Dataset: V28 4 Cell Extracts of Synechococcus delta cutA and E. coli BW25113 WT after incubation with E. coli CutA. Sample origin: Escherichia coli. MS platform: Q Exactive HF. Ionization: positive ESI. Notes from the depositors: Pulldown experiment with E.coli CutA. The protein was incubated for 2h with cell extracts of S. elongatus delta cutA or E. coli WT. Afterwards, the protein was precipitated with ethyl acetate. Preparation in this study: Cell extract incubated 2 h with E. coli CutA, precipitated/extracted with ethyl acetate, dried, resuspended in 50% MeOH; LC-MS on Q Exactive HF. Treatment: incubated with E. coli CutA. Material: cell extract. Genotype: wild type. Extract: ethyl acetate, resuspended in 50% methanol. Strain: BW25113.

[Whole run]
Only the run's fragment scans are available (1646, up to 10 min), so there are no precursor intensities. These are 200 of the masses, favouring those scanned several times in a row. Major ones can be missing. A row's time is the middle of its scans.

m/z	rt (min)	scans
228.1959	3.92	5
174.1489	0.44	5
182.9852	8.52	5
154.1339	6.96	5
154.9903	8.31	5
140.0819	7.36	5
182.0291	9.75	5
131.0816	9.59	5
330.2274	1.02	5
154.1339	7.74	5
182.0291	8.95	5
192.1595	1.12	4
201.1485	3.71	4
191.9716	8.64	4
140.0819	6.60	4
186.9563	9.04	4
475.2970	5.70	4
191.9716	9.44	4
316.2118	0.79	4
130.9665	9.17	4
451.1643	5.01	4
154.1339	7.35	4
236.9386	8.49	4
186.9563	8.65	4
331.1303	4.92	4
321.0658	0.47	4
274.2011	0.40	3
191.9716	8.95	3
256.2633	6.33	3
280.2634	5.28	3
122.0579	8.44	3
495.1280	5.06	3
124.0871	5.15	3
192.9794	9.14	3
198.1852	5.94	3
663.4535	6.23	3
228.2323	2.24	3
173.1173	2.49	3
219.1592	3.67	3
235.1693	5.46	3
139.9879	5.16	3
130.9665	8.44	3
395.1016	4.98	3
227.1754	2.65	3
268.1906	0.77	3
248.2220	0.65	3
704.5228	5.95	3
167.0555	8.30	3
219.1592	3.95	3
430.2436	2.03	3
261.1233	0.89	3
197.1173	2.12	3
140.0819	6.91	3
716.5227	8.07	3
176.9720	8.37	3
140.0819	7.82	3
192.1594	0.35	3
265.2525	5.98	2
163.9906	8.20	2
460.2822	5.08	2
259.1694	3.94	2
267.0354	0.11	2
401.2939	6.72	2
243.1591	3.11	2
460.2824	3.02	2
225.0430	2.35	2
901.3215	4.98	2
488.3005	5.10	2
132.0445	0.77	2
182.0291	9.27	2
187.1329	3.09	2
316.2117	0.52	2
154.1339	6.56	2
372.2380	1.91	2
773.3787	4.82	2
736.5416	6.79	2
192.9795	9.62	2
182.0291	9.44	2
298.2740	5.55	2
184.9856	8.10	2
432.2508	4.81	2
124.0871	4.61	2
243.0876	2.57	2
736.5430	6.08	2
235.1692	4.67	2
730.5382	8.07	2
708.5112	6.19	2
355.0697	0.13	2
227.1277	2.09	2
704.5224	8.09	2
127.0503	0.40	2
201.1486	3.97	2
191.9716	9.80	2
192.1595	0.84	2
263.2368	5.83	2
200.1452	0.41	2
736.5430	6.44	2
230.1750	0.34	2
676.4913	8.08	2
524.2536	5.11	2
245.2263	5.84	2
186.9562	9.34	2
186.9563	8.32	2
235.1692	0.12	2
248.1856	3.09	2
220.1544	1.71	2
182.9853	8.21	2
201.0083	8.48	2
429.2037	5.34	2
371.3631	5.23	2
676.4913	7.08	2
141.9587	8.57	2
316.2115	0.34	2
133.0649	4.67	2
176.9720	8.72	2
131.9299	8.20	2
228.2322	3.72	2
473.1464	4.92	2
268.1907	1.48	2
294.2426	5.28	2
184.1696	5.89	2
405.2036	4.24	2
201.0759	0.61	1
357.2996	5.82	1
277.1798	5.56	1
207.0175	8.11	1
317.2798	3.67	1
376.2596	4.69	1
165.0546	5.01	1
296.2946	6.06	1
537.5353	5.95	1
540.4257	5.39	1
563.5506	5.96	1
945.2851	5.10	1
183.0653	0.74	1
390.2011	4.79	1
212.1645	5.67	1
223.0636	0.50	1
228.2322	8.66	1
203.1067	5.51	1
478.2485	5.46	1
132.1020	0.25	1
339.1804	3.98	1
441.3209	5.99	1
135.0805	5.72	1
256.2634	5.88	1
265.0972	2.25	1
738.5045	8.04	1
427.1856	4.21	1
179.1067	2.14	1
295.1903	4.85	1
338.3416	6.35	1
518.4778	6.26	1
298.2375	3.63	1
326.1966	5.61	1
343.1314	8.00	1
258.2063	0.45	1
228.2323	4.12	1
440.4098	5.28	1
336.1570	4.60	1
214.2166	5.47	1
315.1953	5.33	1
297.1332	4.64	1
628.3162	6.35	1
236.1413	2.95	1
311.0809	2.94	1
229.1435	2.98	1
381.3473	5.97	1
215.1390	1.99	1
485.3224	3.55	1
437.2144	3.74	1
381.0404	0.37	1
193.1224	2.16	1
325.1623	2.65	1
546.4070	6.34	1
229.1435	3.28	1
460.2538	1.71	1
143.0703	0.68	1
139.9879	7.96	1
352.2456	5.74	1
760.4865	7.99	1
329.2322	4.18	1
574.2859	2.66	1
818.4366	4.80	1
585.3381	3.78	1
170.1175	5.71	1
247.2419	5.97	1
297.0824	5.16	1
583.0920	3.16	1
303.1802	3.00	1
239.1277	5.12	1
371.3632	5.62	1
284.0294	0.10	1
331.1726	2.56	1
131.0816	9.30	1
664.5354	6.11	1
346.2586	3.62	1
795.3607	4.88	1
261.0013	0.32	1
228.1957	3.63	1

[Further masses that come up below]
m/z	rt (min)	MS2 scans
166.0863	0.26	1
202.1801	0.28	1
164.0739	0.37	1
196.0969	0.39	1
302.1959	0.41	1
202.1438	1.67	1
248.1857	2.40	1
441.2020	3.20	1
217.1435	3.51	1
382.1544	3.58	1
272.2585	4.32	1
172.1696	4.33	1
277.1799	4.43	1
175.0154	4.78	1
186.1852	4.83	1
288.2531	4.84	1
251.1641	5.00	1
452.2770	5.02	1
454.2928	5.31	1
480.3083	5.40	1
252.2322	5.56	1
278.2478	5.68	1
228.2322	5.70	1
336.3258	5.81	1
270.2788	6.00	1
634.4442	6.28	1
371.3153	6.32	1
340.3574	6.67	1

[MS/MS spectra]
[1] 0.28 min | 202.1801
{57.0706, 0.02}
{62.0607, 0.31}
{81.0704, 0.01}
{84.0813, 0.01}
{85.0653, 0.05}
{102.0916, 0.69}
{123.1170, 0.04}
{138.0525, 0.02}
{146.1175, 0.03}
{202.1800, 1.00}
Putatively 4-Hydroxy-1-(2-hydroxyethyl)-2,2,6,6-tetramethylpiperidine (C11H23NO2, [M+H]+): CC1(C)CC(O)CC(C)(C)N1CCO.
Peak formulas, by exact mass:
  62.0607 C2H8NO+
  81.0704 C6H9+
  84.0813 C5H10N+ tetrahydropyridinium (piperidine type)
  85.0653 C5H9O+
  102.0916 C5H12NO+
  123.1170 C9H15+
  146.1175 C7H16NO2+ (loss of C4H8)
  202.1800 C11H24NO2+ precursor

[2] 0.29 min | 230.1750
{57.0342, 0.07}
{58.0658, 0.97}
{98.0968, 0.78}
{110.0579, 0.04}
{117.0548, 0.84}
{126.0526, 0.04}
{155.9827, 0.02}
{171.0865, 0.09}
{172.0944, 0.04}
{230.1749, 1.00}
[M+H]+ of C12H23NO3; best candidate, uncertain: CC1(C)CC2(CC(C)(C)N1)OCC(CO)O2.
Peak formulas, by exact mass:
  57.0342 C3H5O+
  58.0658 C3H8N+
  98.0968 C6H12N+
  117.0548 C5H9O3+
  230.1749 C12H24NO3+ precursor
Possible structures for C12H23NO3 [M+H]+ (probability):
  CC1(C)CC2(CC(C)(C)N1)OCC(CO)O2, p=70%
  8,8,10,10-tetramethyl-1,5-dioxa-9-azaspiro[5.5]undecan-3-ol, CC1(C)CC2(CC(C)(C)N1)OCC(O)CO2, p=7%
  other, p=23%

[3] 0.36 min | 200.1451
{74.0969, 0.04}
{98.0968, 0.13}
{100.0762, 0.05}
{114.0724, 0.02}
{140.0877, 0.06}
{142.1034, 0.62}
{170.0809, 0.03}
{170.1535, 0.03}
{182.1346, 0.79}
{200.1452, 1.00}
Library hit: Triisopropanolamine borate; C9H18BNO3; [M+H]+; CC1CN2CC(C)OB(O1)OC(C)C2.

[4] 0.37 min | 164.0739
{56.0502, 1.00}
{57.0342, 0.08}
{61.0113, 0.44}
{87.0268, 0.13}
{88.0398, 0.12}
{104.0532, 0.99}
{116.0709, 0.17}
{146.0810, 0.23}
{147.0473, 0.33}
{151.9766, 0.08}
[M+H]+, C6H13NO2S, COC(=O)C(N)CCSC, Methionine methyl ester [level 2]. Compound class: Carboxylic acids and derivatives.
Peak formulas, by exact mass:
  56.0502 C3H6N+
  61.0113 C2H5S+
  87.0268 C4H7S+ (loss of C2H7NO2)
  88.0398 C3H6NO2+ (loss of C3H8S)
  104.0532 C4H10NS+ (loss of C2H4O2)
  116.0709 C5H10NO2+ (loss of CH4S)
  147.0473 C6H11O2S+ (loss of NH3)

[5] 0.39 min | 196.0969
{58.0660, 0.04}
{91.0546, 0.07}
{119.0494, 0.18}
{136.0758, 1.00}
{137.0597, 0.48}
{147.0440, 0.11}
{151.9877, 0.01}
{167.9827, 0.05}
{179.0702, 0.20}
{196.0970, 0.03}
Neutral formula C10H13NO3 ([M+H]+); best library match Tyrosine methyl ester, SMILES COC(=O)C(N)Cc1ccc(O)cc1. Belongs to Organic acids and derivatives / Carboxylic acids and derivatives.
Peak formulas, by exact mass:
  91.0546 C7H7+ benzyl/tropylium
  119.0494 C8H7O+ (loss of C2H7NO2)
  136.0758 C8H10NO+ tyrosine immonium
  137.0597 C8H9O2+ (loss of C2H5NO)
  147.0440 C9H7O2+
  179.0702 C10H11O3+ (loss of NH3)
  196.0970 C10H14NO3+ precursor

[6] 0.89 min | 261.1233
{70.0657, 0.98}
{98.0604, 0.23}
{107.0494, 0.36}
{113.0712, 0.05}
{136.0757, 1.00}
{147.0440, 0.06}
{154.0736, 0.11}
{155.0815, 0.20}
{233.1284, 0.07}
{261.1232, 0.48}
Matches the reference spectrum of cyclo(tyrosyl-prolyl). Formula C14H16N2O3, ion [M+H]+, structure O=C1C(Cc2ccc(O)cc2)N=C(O)C2CCCN12. (Carboxylic acids and derivatives).
Peak formulas, by exact mass:
  70.0657 C4H8N+ pyrrolinium (proline/pyrrolidine immonium)
  98.0604 C5H8NO+
  107.0494 C7H7O+ hydroxybenzyl
  113.0712 C5H9N2O+
  136.0757 C8H10NO+ tyrosine immonium
  147.0440 C9H7O2+
  154.0736 C7H10N2O2+•
  155.0815 C7H11N2O2+
  233.1284 C13H17N2O2+ (loss of CO)
  261.1232 C14H17N2O3+ precursor

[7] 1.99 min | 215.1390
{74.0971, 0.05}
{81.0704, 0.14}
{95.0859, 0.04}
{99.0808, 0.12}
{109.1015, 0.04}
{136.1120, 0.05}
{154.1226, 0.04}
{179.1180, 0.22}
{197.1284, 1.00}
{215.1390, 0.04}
C10H18N2O3, seen as [M+H]+. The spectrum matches Dethiobiotin, CC1NC(=O)NC1CCCCCC(=O)O (MSI level 2). No standard was run, so an isomer is possible. Compound class: Lipids and lipid-like molecules > Fatty Acyls.
Peak formulas, by exact mass:
  95.0859 C7H11+
  109.1015 C8H13+
  136.1120 C9H14N+ (loss of CH5NO3)
  154.1226 C9H16NO+ (loss of CH3NO2)
  179.1180 C10H15N2O+ (loss of 2 H2O)
  197.1284 C10H17N2O2+ (loss of H2O)
  215.1390 C10H19N2O3+ precursor

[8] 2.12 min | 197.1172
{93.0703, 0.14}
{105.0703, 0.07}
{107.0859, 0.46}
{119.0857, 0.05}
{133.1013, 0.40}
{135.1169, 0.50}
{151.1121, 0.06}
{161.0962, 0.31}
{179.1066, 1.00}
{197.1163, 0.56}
Putatively Loliolide (C11H16O3, [M+H]+): CC1(C)CC(O)CC2(C)OC(=O)C=C12. Class: Organoheterocyclic compounds / Benzofurans.
Peak formulas, by exact mass:
  93.0703 C7H9+
  105.0703 C8H9+ (loss of C3H8O3)
  107.0859 C8H11+ (loss of C3H6O3)
  119.0857 C9H11+ (loss of C2H6O3)
  133.1013 C10H13+ (loss of CH2O2 + H2O)
  135.1169 C10H15+ (loss of CH2O3)
  151.1121 C10H15O+ (loss of CH2O2)
  161.0962 C11H13O+ (loss of 2 H2O)
  179.1066 C11H15O2+ (loss of H2O)
  197.1163 C11H17O3+ precursor

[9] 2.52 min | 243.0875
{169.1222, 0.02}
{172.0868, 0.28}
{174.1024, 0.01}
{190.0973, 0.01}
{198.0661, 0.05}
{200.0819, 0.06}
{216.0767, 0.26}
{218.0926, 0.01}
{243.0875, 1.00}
Best structure, with high confidence: lumichrome, Cc1cc2nc3[nH]c(=O)[nH]c(=O)c3nc2cc1C (C12H10N4O2, [M+H]+). Likely class: Pteridines and derivatives.
Peak formulas, by exact mass:
  172.0868 C10H10N3+ (loss of C2HNO2)
  198.0661 C11H8N3O+ (loss of CH3NO)
  200.0819 C11H10N3O+ (loss of HNCO)
  216.0767 C11H10N3O2+ (loss of HCN)
  243.0875 C12H11N4O2+ precursor
Possible structures for C12H10N4O2 [M+H]+ (probability):
  lumichrome, Cc1cc2nc3[nH]c(=O)[nH]c(=O)c3nc2cc1C, p=95%
  other, p=5%

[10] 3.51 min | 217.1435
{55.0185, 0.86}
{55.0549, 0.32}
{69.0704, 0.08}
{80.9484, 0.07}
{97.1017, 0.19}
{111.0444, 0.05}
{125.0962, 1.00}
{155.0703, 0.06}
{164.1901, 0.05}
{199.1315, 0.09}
A weak lead: MG 8:1, C11H20O4, [M+H]+.
Peak formulas, by exact mass:
  55.0185 C3H3O+
  55.0549 C4H7+
  69.0704 C5H9+
  97.1017 C7H13+
  111.0444 C6H7O2+
  125.0962 C8H13O+ (loss of C3H8O3)
  155.0703 C8H11O3+

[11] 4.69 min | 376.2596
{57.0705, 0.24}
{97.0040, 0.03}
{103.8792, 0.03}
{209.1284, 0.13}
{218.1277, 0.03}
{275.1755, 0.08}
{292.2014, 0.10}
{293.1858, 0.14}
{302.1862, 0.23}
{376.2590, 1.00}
[M+H]+ of C21H33N3O3, probably CC(C)(C)C(=O)Nc1cc(NC(=O)C(C)(C)C)cc(NC(=O)C(C)(C)C)c1. Likely class: Benzene and substituted derivatives.
Peak formulas, by exact mass:
  57.0705 C4H9+
  97.0040 C3HN2O2+
  209.1284 C11H17N2O2+
  275.1755 C16H23N2O2+
  293.1858 C16H25N2O3+ (loss of C5H9N)
  302.1862 C17H24N3O2+ (loss of C4H10O)
  376.2590 C21H34N3O3+ precursor
Possible structures for C21H33N3O3 [M+H]+ (probability):
  CC(C)(C)C(=O)Nc1cc(NC(=O)C(C)(C)C)cc(NC(=O)C(C)(C)C)c1, p=73%
  other, p=27%

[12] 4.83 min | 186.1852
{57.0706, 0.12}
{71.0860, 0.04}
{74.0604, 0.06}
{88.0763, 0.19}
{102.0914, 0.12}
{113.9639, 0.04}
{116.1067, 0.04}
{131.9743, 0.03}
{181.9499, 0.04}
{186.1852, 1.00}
[M+H]+ of C11H23NO; probably undecanamide, CCCCCCCCCCC(N)=O or a near isomer. Likely class: Fatty Acyls.
Peak formulas, by exact mass:
  57.0706 C4H9+
  71.0860 C5H11+
  74.0604 C3H8NO+
  88.0763 C4H10NO+ (loss of C7H14)
  102.0914 C5H12NO+ (loss of C6H12)
  116.1067 C6H14NO+ (loss of C5H10)
  186.1852 C11H24NO+ precursor

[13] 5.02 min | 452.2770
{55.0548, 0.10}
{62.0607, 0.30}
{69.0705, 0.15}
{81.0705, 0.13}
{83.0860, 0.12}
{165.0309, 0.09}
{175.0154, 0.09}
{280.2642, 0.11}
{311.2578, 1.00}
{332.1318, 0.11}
[M+H]+ of LPE 16:1, C21H42NO7P (rule-based lipid annotation). Double-bond position and branching are not determined.
Peak formulas, by exact mass:
  55.0548 C4H7+
  62.0607 C2H8NO+
  69.0705 C5H9+
  81.0705 C6H9+
  83.0860 C6H11+
  165.0309 C5H10O4P+
  175.0154 C6H8O4P+
  280.2642 C18H34NO+

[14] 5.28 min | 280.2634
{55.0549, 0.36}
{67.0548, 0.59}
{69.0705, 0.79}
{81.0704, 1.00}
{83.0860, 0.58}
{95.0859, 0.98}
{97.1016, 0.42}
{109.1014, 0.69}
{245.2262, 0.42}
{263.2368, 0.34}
A weak lead: FA 18:2 amide, C18H33NO, [M+H]+.
Peak formulas, by exact mass:
  55.0549 C4H7+
  67.0548 C5H7+
  69.0705 C5H9+
  81.0704 C6H9+
  83.0860 C6H11+
  95.0859 C7H11+
  97.1016 C7H13+
  109.1014 C8H13+
  245.2262 C18H29+ (loss of H2O + NH3)
  263.2368 C18H31O+ (loss of NH3)

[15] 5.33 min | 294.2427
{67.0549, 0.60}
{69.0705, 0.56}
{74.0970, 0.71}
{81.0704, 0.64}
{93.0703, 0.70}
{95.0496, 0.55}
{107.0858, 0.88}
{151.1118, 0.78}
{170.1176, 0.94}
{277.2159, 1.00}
A weak lead: FA 18:3;O amide, C18H31NO2, [M+H]+.
Peak formulas, by exact mass:
  67.0549 C5H7+
  69.0705 C5H9+
  74.0970 C4H12N+
  81.0704 C6H9+
  93.0703 C7H9+
  95.0496 C6H7O+
  107.0858 C8H11+
  151.1118 C10H15O+
  170.1176 C9H16NO2+
  277.2159 C18H29O2+ (loss of NH3)

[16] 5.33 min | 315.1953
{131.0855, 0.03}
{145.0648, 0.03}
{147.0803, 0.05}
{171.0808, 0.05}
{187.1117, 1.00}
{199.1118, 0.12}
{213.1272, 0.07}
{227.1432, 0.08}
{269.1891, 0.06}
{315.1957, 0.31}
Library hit: 1,4a-dimethyl-9-oxo-7-propan-2-yl-3,4,10,10a-tetrahydro-2H-phenanthrene-1-carboxylic acid; C20H26O3; [M+H]+; CC(C)c1ccc2c(c1)C(=O)CC1C(C)(C(=O)O)CCCC21C. Isomers are not excluded. Compound class: Lipids and lipid-like molecules / Prenol lipids.
Peak formulas, by exact mass:
  131.0855 C10H11+
  145.0648 C10H9O+
  147.0803 C10H11O+
  171.0808 C12H11O+
  187.1117 C13H15O+
  199.1118 C14H15O+
  213.1272 C15H17O+
  227.1432 C16H19O+ (loss of C4H8O2)
  315.1957 C20H27O3+ precursor

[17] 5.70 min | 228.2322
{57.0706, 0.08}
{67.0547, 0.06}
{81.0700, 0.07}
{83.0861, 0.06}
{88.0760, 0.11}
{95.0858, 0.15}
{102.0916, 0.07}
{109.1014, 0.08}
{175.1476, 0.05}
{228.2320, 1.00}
Tentatively Tetradecanamide, CCCCCCCCCCCCCC(N)=O or a related isomer (C14H29NO, [M+H]+). Likely class: Fatty Acyls.
Peak formulas, by exact mass:
  57.0706 C4H9+
  67.0547 C5H7+
  81.0700 C6H9+
  83.0861 C6H11+
  88.0760 C4H10NO+
  95.0858 C7H11+
  102.0916 C5H12NO+
  109.1014 C8H13+
  228.2320 C14H30NO+ precursor

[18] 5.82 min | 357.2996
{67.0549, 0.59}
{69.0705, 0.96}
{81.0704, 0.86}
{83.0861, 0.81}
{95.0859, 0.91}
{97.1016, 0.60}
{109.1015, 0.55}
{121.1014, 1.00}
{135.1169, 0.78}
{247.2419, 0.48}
A weak lead: MG 18:1, C21H40O4, [M+H]+.
Peak formulas, by exact mass:
  67.0549 C5H7+
  69.0705 C5H9+
  81.0704 C6H9+
  83.0861 C6H11+
  95.0859 C7H11+
  97.1016 C7H13+
  109.1015 C8H13+
  121.1014 C9H13+
  135.1169 C10H15+
  247.2419 C18H31+

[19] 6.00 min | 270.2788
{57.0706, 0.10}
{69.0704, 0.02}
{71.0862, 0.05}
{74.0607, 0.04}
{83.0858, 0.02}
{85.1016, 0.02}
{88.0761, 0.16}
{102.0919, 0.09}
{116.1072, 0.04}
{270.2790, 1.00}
Tentatively Heptadecanamide, CCCCCCCCCCCCCCCCC(N)=O or a related isomer (C17H35NO, [M+H]+). Likely class: Fatty Acyls.
Peak formulas, by exact mass:
  57.0706 C4H9+
  69.0704 C5H9+
  71.0862 C5H11+
  74.0607 C3H8NO+
  83.0858 C6H11+
  85.1016 C6H13+
  88.0761 C4H10NO+
  102.0919 C5H12NO+
  116.1072 C6H14NO+
  270.2790 C17H36NO+ precursor

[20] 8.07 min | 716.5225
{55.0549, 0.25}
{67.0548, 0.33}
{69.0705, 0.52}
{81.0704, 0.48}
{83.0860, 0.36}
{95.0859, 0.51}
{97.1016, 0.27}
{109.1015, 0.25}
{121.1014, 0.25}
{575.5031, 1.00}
PE 34:2, C39H74NO8P, [M+H]+; phosphatidylethanolamine by its class-specific fragments. Sum composition; the individual chains are not resolved.
Peak formulas, by exact mass:
  55.0549 C4H7+
  67.0548 C5H7+
  69.0705 C5H9+
  81.0704 C6H9+
  83.0860 C6H11+
  95.0859 C7H11+
  97.1016 C7H13+
  109.1015 C8H13+
  121.1014 C9H13+

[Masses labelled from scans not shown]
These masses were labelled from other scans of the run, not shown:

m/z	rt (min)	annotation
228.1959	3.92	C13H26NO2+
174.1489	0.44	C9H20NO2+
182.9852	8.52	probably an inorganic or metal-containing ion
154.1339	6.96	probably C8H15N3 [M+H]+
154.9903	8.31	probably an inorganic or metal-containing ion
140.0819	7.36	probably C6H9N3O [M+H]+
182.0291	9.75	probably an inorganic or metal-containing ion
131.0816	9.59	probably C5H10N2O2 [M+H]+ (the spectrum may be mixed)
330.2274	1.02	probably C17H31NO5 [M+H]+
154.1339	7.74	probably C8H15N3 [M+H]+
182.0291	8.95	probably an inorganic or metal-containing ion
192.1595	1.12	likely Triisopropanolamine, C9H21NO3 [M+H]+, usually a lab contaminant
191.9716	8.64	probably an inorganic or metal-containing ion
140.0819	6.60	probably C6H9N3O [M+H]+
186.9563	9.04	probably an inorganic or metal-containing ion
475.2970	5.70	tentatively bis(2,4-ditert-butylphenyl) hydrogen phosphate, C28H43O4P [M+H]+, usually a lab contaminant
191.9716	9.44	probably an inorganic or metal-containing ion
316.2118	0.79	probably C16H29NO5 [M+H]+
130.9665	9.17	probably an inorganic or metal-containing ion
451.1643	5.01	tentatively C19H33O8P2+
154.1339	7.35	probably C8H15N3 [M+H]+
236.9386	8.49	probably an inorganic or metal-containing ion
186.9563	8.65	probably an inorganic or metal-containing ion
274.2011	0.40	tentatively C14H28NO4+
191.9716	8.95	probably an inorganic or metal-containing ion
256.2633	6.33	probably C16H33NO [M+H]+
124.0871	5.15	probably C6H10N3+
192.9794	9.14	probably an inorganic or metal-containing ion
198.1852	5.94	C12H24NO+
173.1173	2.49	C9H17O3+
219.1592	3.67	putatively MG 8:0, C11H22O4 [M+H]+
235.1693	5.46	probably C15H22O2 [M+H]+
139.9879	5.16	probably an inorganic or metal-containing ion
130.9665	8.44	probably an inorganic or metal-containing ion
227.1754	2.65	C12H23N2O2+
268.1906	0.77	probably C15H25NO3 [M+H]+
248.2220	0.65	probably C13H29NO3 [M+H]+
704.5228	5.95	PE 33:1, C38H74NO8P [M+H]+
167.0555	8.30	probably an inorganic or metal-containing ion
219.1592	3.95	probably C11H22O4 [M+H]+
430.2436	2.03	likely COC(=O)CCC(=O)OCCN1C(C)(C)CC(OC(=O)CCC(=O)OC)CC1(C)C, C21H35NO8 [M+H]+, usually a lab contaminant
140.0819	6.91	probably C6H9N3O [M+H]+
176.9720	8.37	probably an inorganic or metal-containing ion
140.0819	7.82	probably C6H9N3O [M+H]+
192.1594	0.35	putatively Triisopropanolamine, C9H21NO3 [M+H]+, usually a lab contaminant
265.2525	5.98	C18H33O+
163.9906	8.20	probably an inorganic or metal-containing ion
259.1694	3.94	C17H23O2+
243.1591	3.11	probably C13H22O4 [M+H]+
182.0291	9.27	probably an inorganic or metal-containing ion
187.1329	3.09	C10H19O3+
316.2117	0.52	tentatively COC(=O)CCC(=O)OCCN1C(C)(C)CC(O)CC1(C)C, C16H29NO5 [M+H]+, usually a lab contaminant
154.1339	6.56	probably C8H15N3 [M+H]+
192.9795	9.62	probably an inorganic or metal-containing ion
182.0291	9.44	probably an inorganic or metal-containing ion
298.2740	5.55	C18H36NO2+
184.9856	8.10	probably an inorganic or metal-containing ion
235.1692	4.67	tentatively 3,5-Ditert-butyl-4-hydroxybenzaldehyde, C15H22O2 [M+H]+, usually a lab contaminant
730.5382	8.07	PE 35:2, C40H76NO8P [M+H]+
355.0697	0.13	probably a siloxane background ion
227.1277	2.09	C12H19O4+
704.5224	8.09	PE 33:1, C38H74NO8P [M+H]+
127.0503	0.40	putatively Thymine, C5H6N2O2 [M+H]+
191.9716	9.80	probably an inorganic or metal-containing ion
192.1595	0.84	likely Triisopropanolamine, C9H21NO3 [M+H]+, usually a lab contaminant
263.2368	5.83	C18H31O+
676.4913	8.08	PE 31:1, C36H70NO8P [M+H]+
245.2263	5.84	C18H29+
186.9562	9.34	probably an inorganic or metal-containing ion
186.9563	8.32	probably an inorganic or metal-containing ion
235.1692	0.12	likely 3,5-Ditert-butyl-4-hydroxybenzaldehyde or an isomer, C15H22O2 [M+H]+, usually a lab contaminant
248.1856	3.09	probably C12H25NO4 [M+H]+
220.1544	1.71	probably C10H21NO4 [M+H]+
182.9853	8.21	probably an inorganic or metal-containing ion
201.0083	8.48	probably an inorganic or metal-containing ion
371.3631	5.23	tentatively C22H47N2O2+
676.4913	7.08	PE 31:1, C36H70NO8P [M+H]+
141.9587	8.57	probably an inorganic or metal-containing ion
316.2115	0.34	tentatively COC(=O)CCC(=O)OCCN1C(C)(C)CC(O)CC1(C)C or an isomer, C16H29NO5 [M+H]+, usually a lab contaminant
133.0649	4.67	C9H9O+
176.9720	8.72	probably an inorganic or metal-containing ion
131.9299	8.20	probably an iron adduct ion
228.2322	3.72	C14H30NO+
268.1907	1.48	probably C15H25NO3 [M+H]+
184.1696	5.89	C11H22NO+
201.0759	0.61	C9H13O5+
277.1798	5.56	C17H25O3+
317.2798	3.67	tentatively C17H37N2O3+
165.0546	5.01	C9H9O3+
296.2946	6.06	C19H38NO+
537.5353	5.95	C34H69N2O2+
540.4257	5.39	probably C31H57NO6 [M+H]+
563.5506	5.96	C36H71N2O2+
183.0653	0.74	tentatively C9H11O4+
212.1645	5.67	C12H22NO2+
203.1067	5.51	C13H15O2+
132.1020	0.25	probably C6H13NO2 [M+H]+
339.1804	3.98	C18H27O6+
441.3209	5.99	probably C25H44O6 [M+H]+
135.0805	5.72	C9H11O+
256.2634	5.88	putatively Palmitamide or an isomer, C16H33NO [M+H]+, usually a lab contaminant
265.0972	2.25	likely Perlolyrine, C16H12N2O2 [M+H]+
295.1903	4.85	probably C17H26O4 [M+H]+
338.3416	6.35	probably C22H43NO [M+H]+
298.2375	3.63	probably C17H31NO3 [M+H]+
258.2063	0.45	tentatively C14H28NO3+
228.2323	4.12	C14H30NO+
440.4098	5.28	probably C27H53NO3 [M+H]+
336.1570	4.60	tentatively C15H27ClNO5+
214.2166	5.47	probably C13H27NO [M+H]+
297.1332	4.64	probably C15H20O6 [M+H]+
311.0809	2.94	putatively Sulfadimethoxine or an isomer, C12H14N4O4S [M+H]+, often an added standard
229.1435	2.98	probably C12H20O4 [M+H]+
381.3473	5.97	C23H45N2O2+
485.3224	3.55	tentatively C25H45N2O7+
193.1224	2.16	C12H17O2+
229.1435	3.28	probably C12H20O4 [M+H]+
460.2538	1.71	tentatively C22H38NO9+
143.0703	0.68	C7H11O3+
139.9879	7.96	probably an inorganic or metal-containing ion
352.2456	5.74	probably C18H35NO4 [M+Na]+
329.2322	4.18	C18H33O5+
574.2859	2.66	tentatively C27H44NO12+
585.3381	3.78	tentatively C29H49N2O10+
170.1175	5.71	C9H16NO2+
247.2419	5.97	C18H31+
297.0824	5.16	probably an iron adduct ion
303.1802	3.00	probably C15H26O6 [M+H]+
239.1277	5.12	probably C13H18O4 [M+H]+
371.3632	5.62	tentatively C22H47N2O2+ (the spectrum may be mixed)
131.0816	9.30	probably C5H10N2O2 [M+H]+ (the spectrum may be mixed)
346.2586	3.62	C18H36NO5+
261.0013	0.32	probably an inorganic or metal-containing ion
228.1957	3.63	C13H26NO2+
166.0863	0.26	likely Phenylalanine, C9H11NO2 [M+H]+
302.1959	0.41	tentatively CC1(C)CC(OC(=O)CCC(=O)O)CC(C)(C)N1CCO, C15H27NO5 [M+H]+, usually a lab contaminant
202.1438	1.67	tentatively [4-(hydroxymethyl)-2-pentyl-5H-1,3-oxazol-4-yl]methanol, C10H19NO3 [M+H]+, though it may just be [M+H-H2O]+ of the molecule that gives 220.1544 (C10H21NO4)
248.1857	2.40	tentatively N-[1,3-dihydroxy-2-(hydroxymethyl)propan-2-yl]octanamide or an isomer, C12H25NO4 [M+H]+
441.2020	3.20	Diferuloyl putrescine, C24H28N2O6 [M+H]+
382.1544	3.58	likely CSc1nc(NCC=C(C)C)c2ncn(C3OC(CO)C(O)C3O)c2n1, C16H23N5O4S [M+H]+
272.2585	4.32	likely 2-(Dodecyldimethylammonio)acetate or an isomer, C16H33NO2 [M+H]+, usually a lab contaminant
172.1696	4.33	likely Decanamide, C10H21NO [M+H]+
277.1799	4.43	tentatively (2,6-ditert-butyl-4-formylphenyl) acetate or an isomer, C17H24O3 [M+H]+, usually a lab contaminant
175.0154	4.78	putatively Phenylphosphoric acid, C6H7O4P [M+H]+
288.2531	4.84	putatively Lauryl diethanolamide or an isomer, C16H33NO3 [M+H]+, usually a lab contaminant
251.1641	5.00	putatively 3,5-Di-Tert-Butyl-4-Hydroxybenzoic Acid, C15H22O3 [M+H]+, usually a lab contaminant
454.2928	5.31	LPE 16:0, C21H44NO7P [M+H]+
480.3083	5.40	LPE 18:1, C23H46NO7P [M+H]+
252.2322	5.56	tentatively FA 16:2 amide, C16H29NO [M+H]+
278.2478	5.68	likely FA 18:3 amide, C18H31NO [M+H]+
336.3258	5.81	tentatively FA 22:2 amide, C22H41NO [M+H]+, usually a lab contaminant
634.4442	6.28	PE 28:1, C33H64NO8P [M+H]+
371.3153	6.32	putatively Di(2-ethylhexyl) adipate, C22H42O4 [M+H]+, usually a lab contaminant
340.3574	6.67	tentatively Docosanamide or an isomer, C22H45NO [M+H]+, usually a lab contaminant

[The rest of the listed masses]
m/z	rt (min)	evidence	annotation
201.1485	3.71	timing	probably [M+H-H2O]+ of the molecule that gives 219.1592 (putatively MG 8:0)
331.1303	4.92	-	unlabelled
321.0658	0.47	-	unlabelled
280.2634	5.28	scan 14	tentatively FA 18:2 amide, C18H33NO [M+H]+
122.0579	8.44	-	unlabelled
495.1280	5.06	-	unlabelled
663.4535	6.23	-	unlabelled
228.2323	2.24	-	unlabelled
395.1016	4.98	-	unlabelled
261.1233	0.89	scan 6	putatively cyclo(tyrosyl-prolyl), C14H16N2O3 [M+H]+
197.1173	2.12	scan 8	putatively Loliolide, C11H16O3 [M+H]+
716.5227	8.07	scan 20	PE 34:2, C39H74NO8P [M+H]+
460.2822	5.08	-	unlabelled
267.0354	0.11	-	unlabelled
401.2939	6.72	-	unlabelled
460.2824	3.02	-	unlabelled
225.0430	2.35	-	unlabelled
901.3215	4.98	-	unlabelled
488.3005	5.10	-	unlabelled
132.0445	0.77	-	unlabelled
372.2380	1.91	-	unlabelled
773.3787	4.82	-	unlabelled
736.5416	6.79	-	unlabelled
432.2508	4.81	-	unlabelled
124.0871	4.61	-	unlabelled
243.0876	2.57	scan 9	lumichrome, C12H10N4O2 [M+H]+
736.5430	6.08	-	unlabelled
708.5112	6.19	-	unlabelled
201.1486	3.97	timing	probably [M+H-H2O]+ of the molecule that gives 219.1592 (C11H22O4)
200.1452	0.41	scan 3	putatively Triisopropanolamine borate, C9H18BNO3 [M+H]+, usually a lab contaminant
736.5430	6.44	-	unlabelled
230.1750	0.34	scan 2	tentatively CC1(C)CC2(CC(C)(C)N1)OCC(CO)O2, C12H23NO3 [M+H]+
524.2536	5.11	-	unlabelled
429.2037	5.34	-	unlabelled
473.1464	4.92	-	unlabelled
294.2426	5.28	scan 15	tentatively FA 18:3;O amide, C18H31NO2 [M+H]+
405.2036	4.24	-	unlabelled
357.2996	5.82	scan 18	tentatively MG 18:1, C21H40O4 [M+H]+
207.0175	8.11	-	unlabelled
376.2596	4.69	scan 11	likely CC(C)(C)C(=O)Nc1cc(NC(=O)C(C)(C)C)cc(NC(=O)C(C)(C)C)c1, C21H33N3O3 [M+H]+, usually a lab contaminant
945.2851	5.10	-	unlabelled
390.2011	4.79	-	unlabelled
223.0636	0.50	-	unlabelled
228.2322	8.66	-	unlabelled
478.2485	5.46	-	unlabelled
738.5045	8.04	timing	probably [M+Na]+ of the molecule that gives 716.5227 (PE 34:2)
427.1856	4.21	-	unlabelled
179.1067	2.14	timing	probably [M+H-H2O]+ of the molecule that gives 197.1173 (putatively Loliolide)
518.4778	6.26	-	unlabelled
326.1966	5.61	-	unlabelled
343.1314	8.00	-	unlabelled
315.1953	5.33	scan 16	putatively 1,4a-dimethyl-9-oxo-7-propan-2-yl-3,4,10,10a-tetrahydro-2H-phenanthrene-1-carboxylic acid, C20H26O3 [M+H]+
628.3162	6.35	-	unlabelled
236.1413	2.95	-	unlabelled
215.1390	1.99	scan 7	putatively Dethiobiotin, C10H18N2O3 [M+H]+
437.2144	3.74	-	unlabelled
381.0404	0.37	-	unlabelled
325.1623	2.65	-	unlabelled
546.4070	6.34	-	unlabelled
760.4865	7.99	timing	probably [M+2Na-H]+ of the molecule that gives 716.5227 (PE 34:2)
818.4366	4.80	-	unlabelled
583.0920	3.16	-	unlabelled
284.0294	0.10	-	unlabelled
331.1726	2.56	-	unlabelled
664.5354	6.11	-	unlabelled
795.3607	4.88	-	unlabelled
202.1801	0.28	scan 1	putatively 4-Hydroxy-1-(2-hydroxyethyl)-2,2,6,6-tetramethylpiperidine, C11H23NO2 [M+H]+, usually a lab contaminant
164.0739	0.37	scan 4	putatively Methionine methyl ester, C6H13NO2S [M+H]+
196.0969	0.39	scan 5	putatively Tyrosine methyl ester, C10H13NO3 [M+H]+
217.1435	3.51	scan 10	tentatively MG 8:1, C11H20O4 [M+H]+
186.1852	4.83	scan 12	likely undecanamide or an isomer, C11H23NO [M+H]+
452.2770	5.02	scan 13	LPE 16:1, C21H42NO7P [M+H]+
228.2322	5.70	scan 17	tentatively Tetradecanamide or an isomer, C14H29NO [M+H]+, usually a lab contaminant
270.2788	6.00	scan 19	tentatively Heptadecanamide or an isomer, C17H35NO [M+H]+, usually a lab contaminant

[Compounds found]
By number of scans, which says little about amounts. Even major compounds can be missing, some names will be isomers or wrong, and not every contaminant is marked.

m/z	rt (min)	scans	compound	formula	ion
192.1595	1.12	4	likely Triisopropanolamine, usually a lab contaminant	C9H21NO3	[M+H]+
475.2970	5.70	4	tentatively bis(2,4-ditert-butylphenyl) hydrogen phosphate, usually a lab contaminant	C28H43O4P	[M+H]+
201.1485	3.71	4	putatively MG 8:0	C11H22O4	probably [M+H-H2O]+
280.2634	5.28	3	tentatively FA 18:2 amide	C18H33NO	[M+H]+
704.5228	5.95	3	PE 33:1	C38H74NO8P	[M+H]+
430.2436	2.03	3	likely COC(=O)CCC(=O)OCCN1C(C)(C)CC(OC(=O)CCC(=O)OC)CC1(C)C, usually a lab contaminant	C21H35NO8	[M+H]+
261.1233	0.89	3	putatively cyclo(tyrosyl-prolyl)	C14H16N2O3	[M+H]+
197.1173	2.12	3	putatively Loliolide	C11H16O3	[M+H]+
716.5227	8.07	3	PE 34:2	C39H74NO8P	[M+H]+
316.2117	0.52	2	tentatively COC(=O)CCC(=O)OCCN1C(C)(C)CC(O)CC1(C)C, usually a lab contaminant	C16H29NO5	[M+H]+
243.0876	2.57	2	lumichrome	C12H10N4O2	[M+H]+
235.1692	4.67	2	tentatively 3,5-Ditert-butyl-4-hydroxybenzaldehyde, usually a lab contaminant	C15H22O2	[M+H]+
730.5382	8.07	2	PE 35:2	C40H76NO8P	[M+H]+
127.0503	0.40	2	putatively Thymine	C5H6N2O2	[M+H]+
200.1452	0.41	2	putatively Triisopropanolamine borate, usually a lab contaminant	C9H18BNO3	[M+H]+
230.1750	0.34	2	tentatively CC1(C)CC2(CC(C)(C)N1)OCC(CO)O2	C12H23NO3	[M+H]+
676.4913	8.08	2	PE 31:1	C36H70NO8P	[M+H]+
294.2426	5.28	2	tentatively FA 18:3;O amide	C18H31NO2	[M+H]+
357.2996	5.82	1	tentatively MG 18:1	C21H40O4	[M+H]+
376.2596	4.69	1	likely CC(C)(C)C(=O)Nc1cc(NC(=O)C(C)(C)C)cc(NC(=O)C(C)(C)C)c1, usually a lab contaminant	C21H33N3O3	[M+H]+
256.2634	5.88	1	putatively Palmitamide or an isomer, usually a lab contaminant	C16H33NO	[M+H]+
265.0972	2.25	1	likely Perlolyrine	C16H12N2O2	[M+H]+
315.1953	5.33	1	putatively 1,4a-dimethyl-9-oxo-7-propan-2-yl-3,4,10,10a-tetrahydro-2H-phenanthrene-1-carboxylic acid	C20H26O3	[M+H]+
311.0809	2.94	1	putatively Sulfadimethoxine or an isomer, often an added standard	C12H14N4O4S	[M+H]+
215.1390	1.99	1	putatively Dethiobiotin	C10H18N2O3	[M+H]+
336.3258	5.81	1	tentatively FA 22:2 amide, usually a lab contaminant	C22H41NO	[M+H]+
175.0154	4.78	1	putatively Phenylphosphoric acid	C6H7O4P	[M+H]+
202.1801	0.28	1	putatively 4-Hydroxy-1-(2-hydroxyethyl)-2,2,6,6-tetramethylpiperidine, usually a lab contaminant	C11H23NO2	[M+H]+
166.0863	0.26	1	likely Phenylalanine	C9H11NO2	[M+H]+
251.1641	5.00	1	putatively 3,5-Di-Tert-Butyl-4-Hydroxybenzoic Acid, usually a lab contaminant	C15H22O3	[M+H]+
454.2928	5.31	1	LPE 16:0	C21H44NO7P	[M+H]+
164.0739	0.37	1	putatively Methionine methyl ester	C6H13NO2S	[M+H]+
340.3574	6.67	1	tentatively Docosanamide or an isomer, usually a lab contaminant	C22H45NO	[M+H]+
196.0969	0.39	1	putatively Tyrosine methyl ester	C10H13NO3	[M+H]+
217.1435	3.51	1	tentatively MG 8:1	C11H20O4	[M+H]+
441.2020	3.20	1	Diferuloyl putrescine	C24H28N2O6	[M+H]+
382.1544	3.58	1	likely CSc1nc(NCC=C(C)C)c2ncn(C3OC(CO)C(O)C3O)c2n1	C16H23N5O4S	[M+H]+
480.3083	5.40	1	LPE 18:1	C23H46NO7P	[M+H]+
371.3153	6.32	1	putatively Di(2-ethylhexyl) adipate, usually a lab contaminant	C22H42O4	[M+H]+
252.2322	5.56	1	tentatively FA 16:2 amide	C16H29NO	[M+H]+
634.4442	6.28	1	PE 28:1	C33H64NO8P	[M+H]+
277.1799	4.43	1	tentatively (2,6-ditert-butyl-4-formylphenyl) acetate or an isomer, usually a lab contaminant	C17H24O3	[M+H]+
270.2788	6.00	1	tentatively Heptadecanamide or an isomer, usually a lab contaminant	C17H35NO	[M+H]+
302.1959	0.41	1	tentatively CC1(C)CC(OC(=O)CCC(=O)O)CC(C)(C)N1CCO, usually a lab contaminant	C15H27NO5	[M+H]+
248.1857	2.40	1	tentatively N-[1,3-dihydroxy-2-(hydroxymethyl)propan-2-yl]octanamide or an isomer	C12H25NO4	[M+H]+
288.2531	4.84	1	putatively Lauryl diethanolamide or an isomer, usually a lab contaminant	C16H33NO3	[M+H]+
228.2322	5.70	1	tentatively Tetradecanamide or an isomer, usually a lab contaminant	C14H29NO	[M+H]+
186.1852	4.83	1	likely undecanamide or an isomer	C11H23NO	[M+H]+
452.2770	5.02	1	LPE 16:1	C21H42NO7P	[M+H]+
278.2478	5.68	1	likely FA 18:3 amide	C18H31NO	[M+H]+
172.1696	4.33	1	likely Decanamide	C10H21NO	[M+H]+
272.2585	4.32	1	likely 2-(Dodecyldimethylammonio)acetate or an isomer, usually a lab contaminant	C16H33NO2	[M+H]+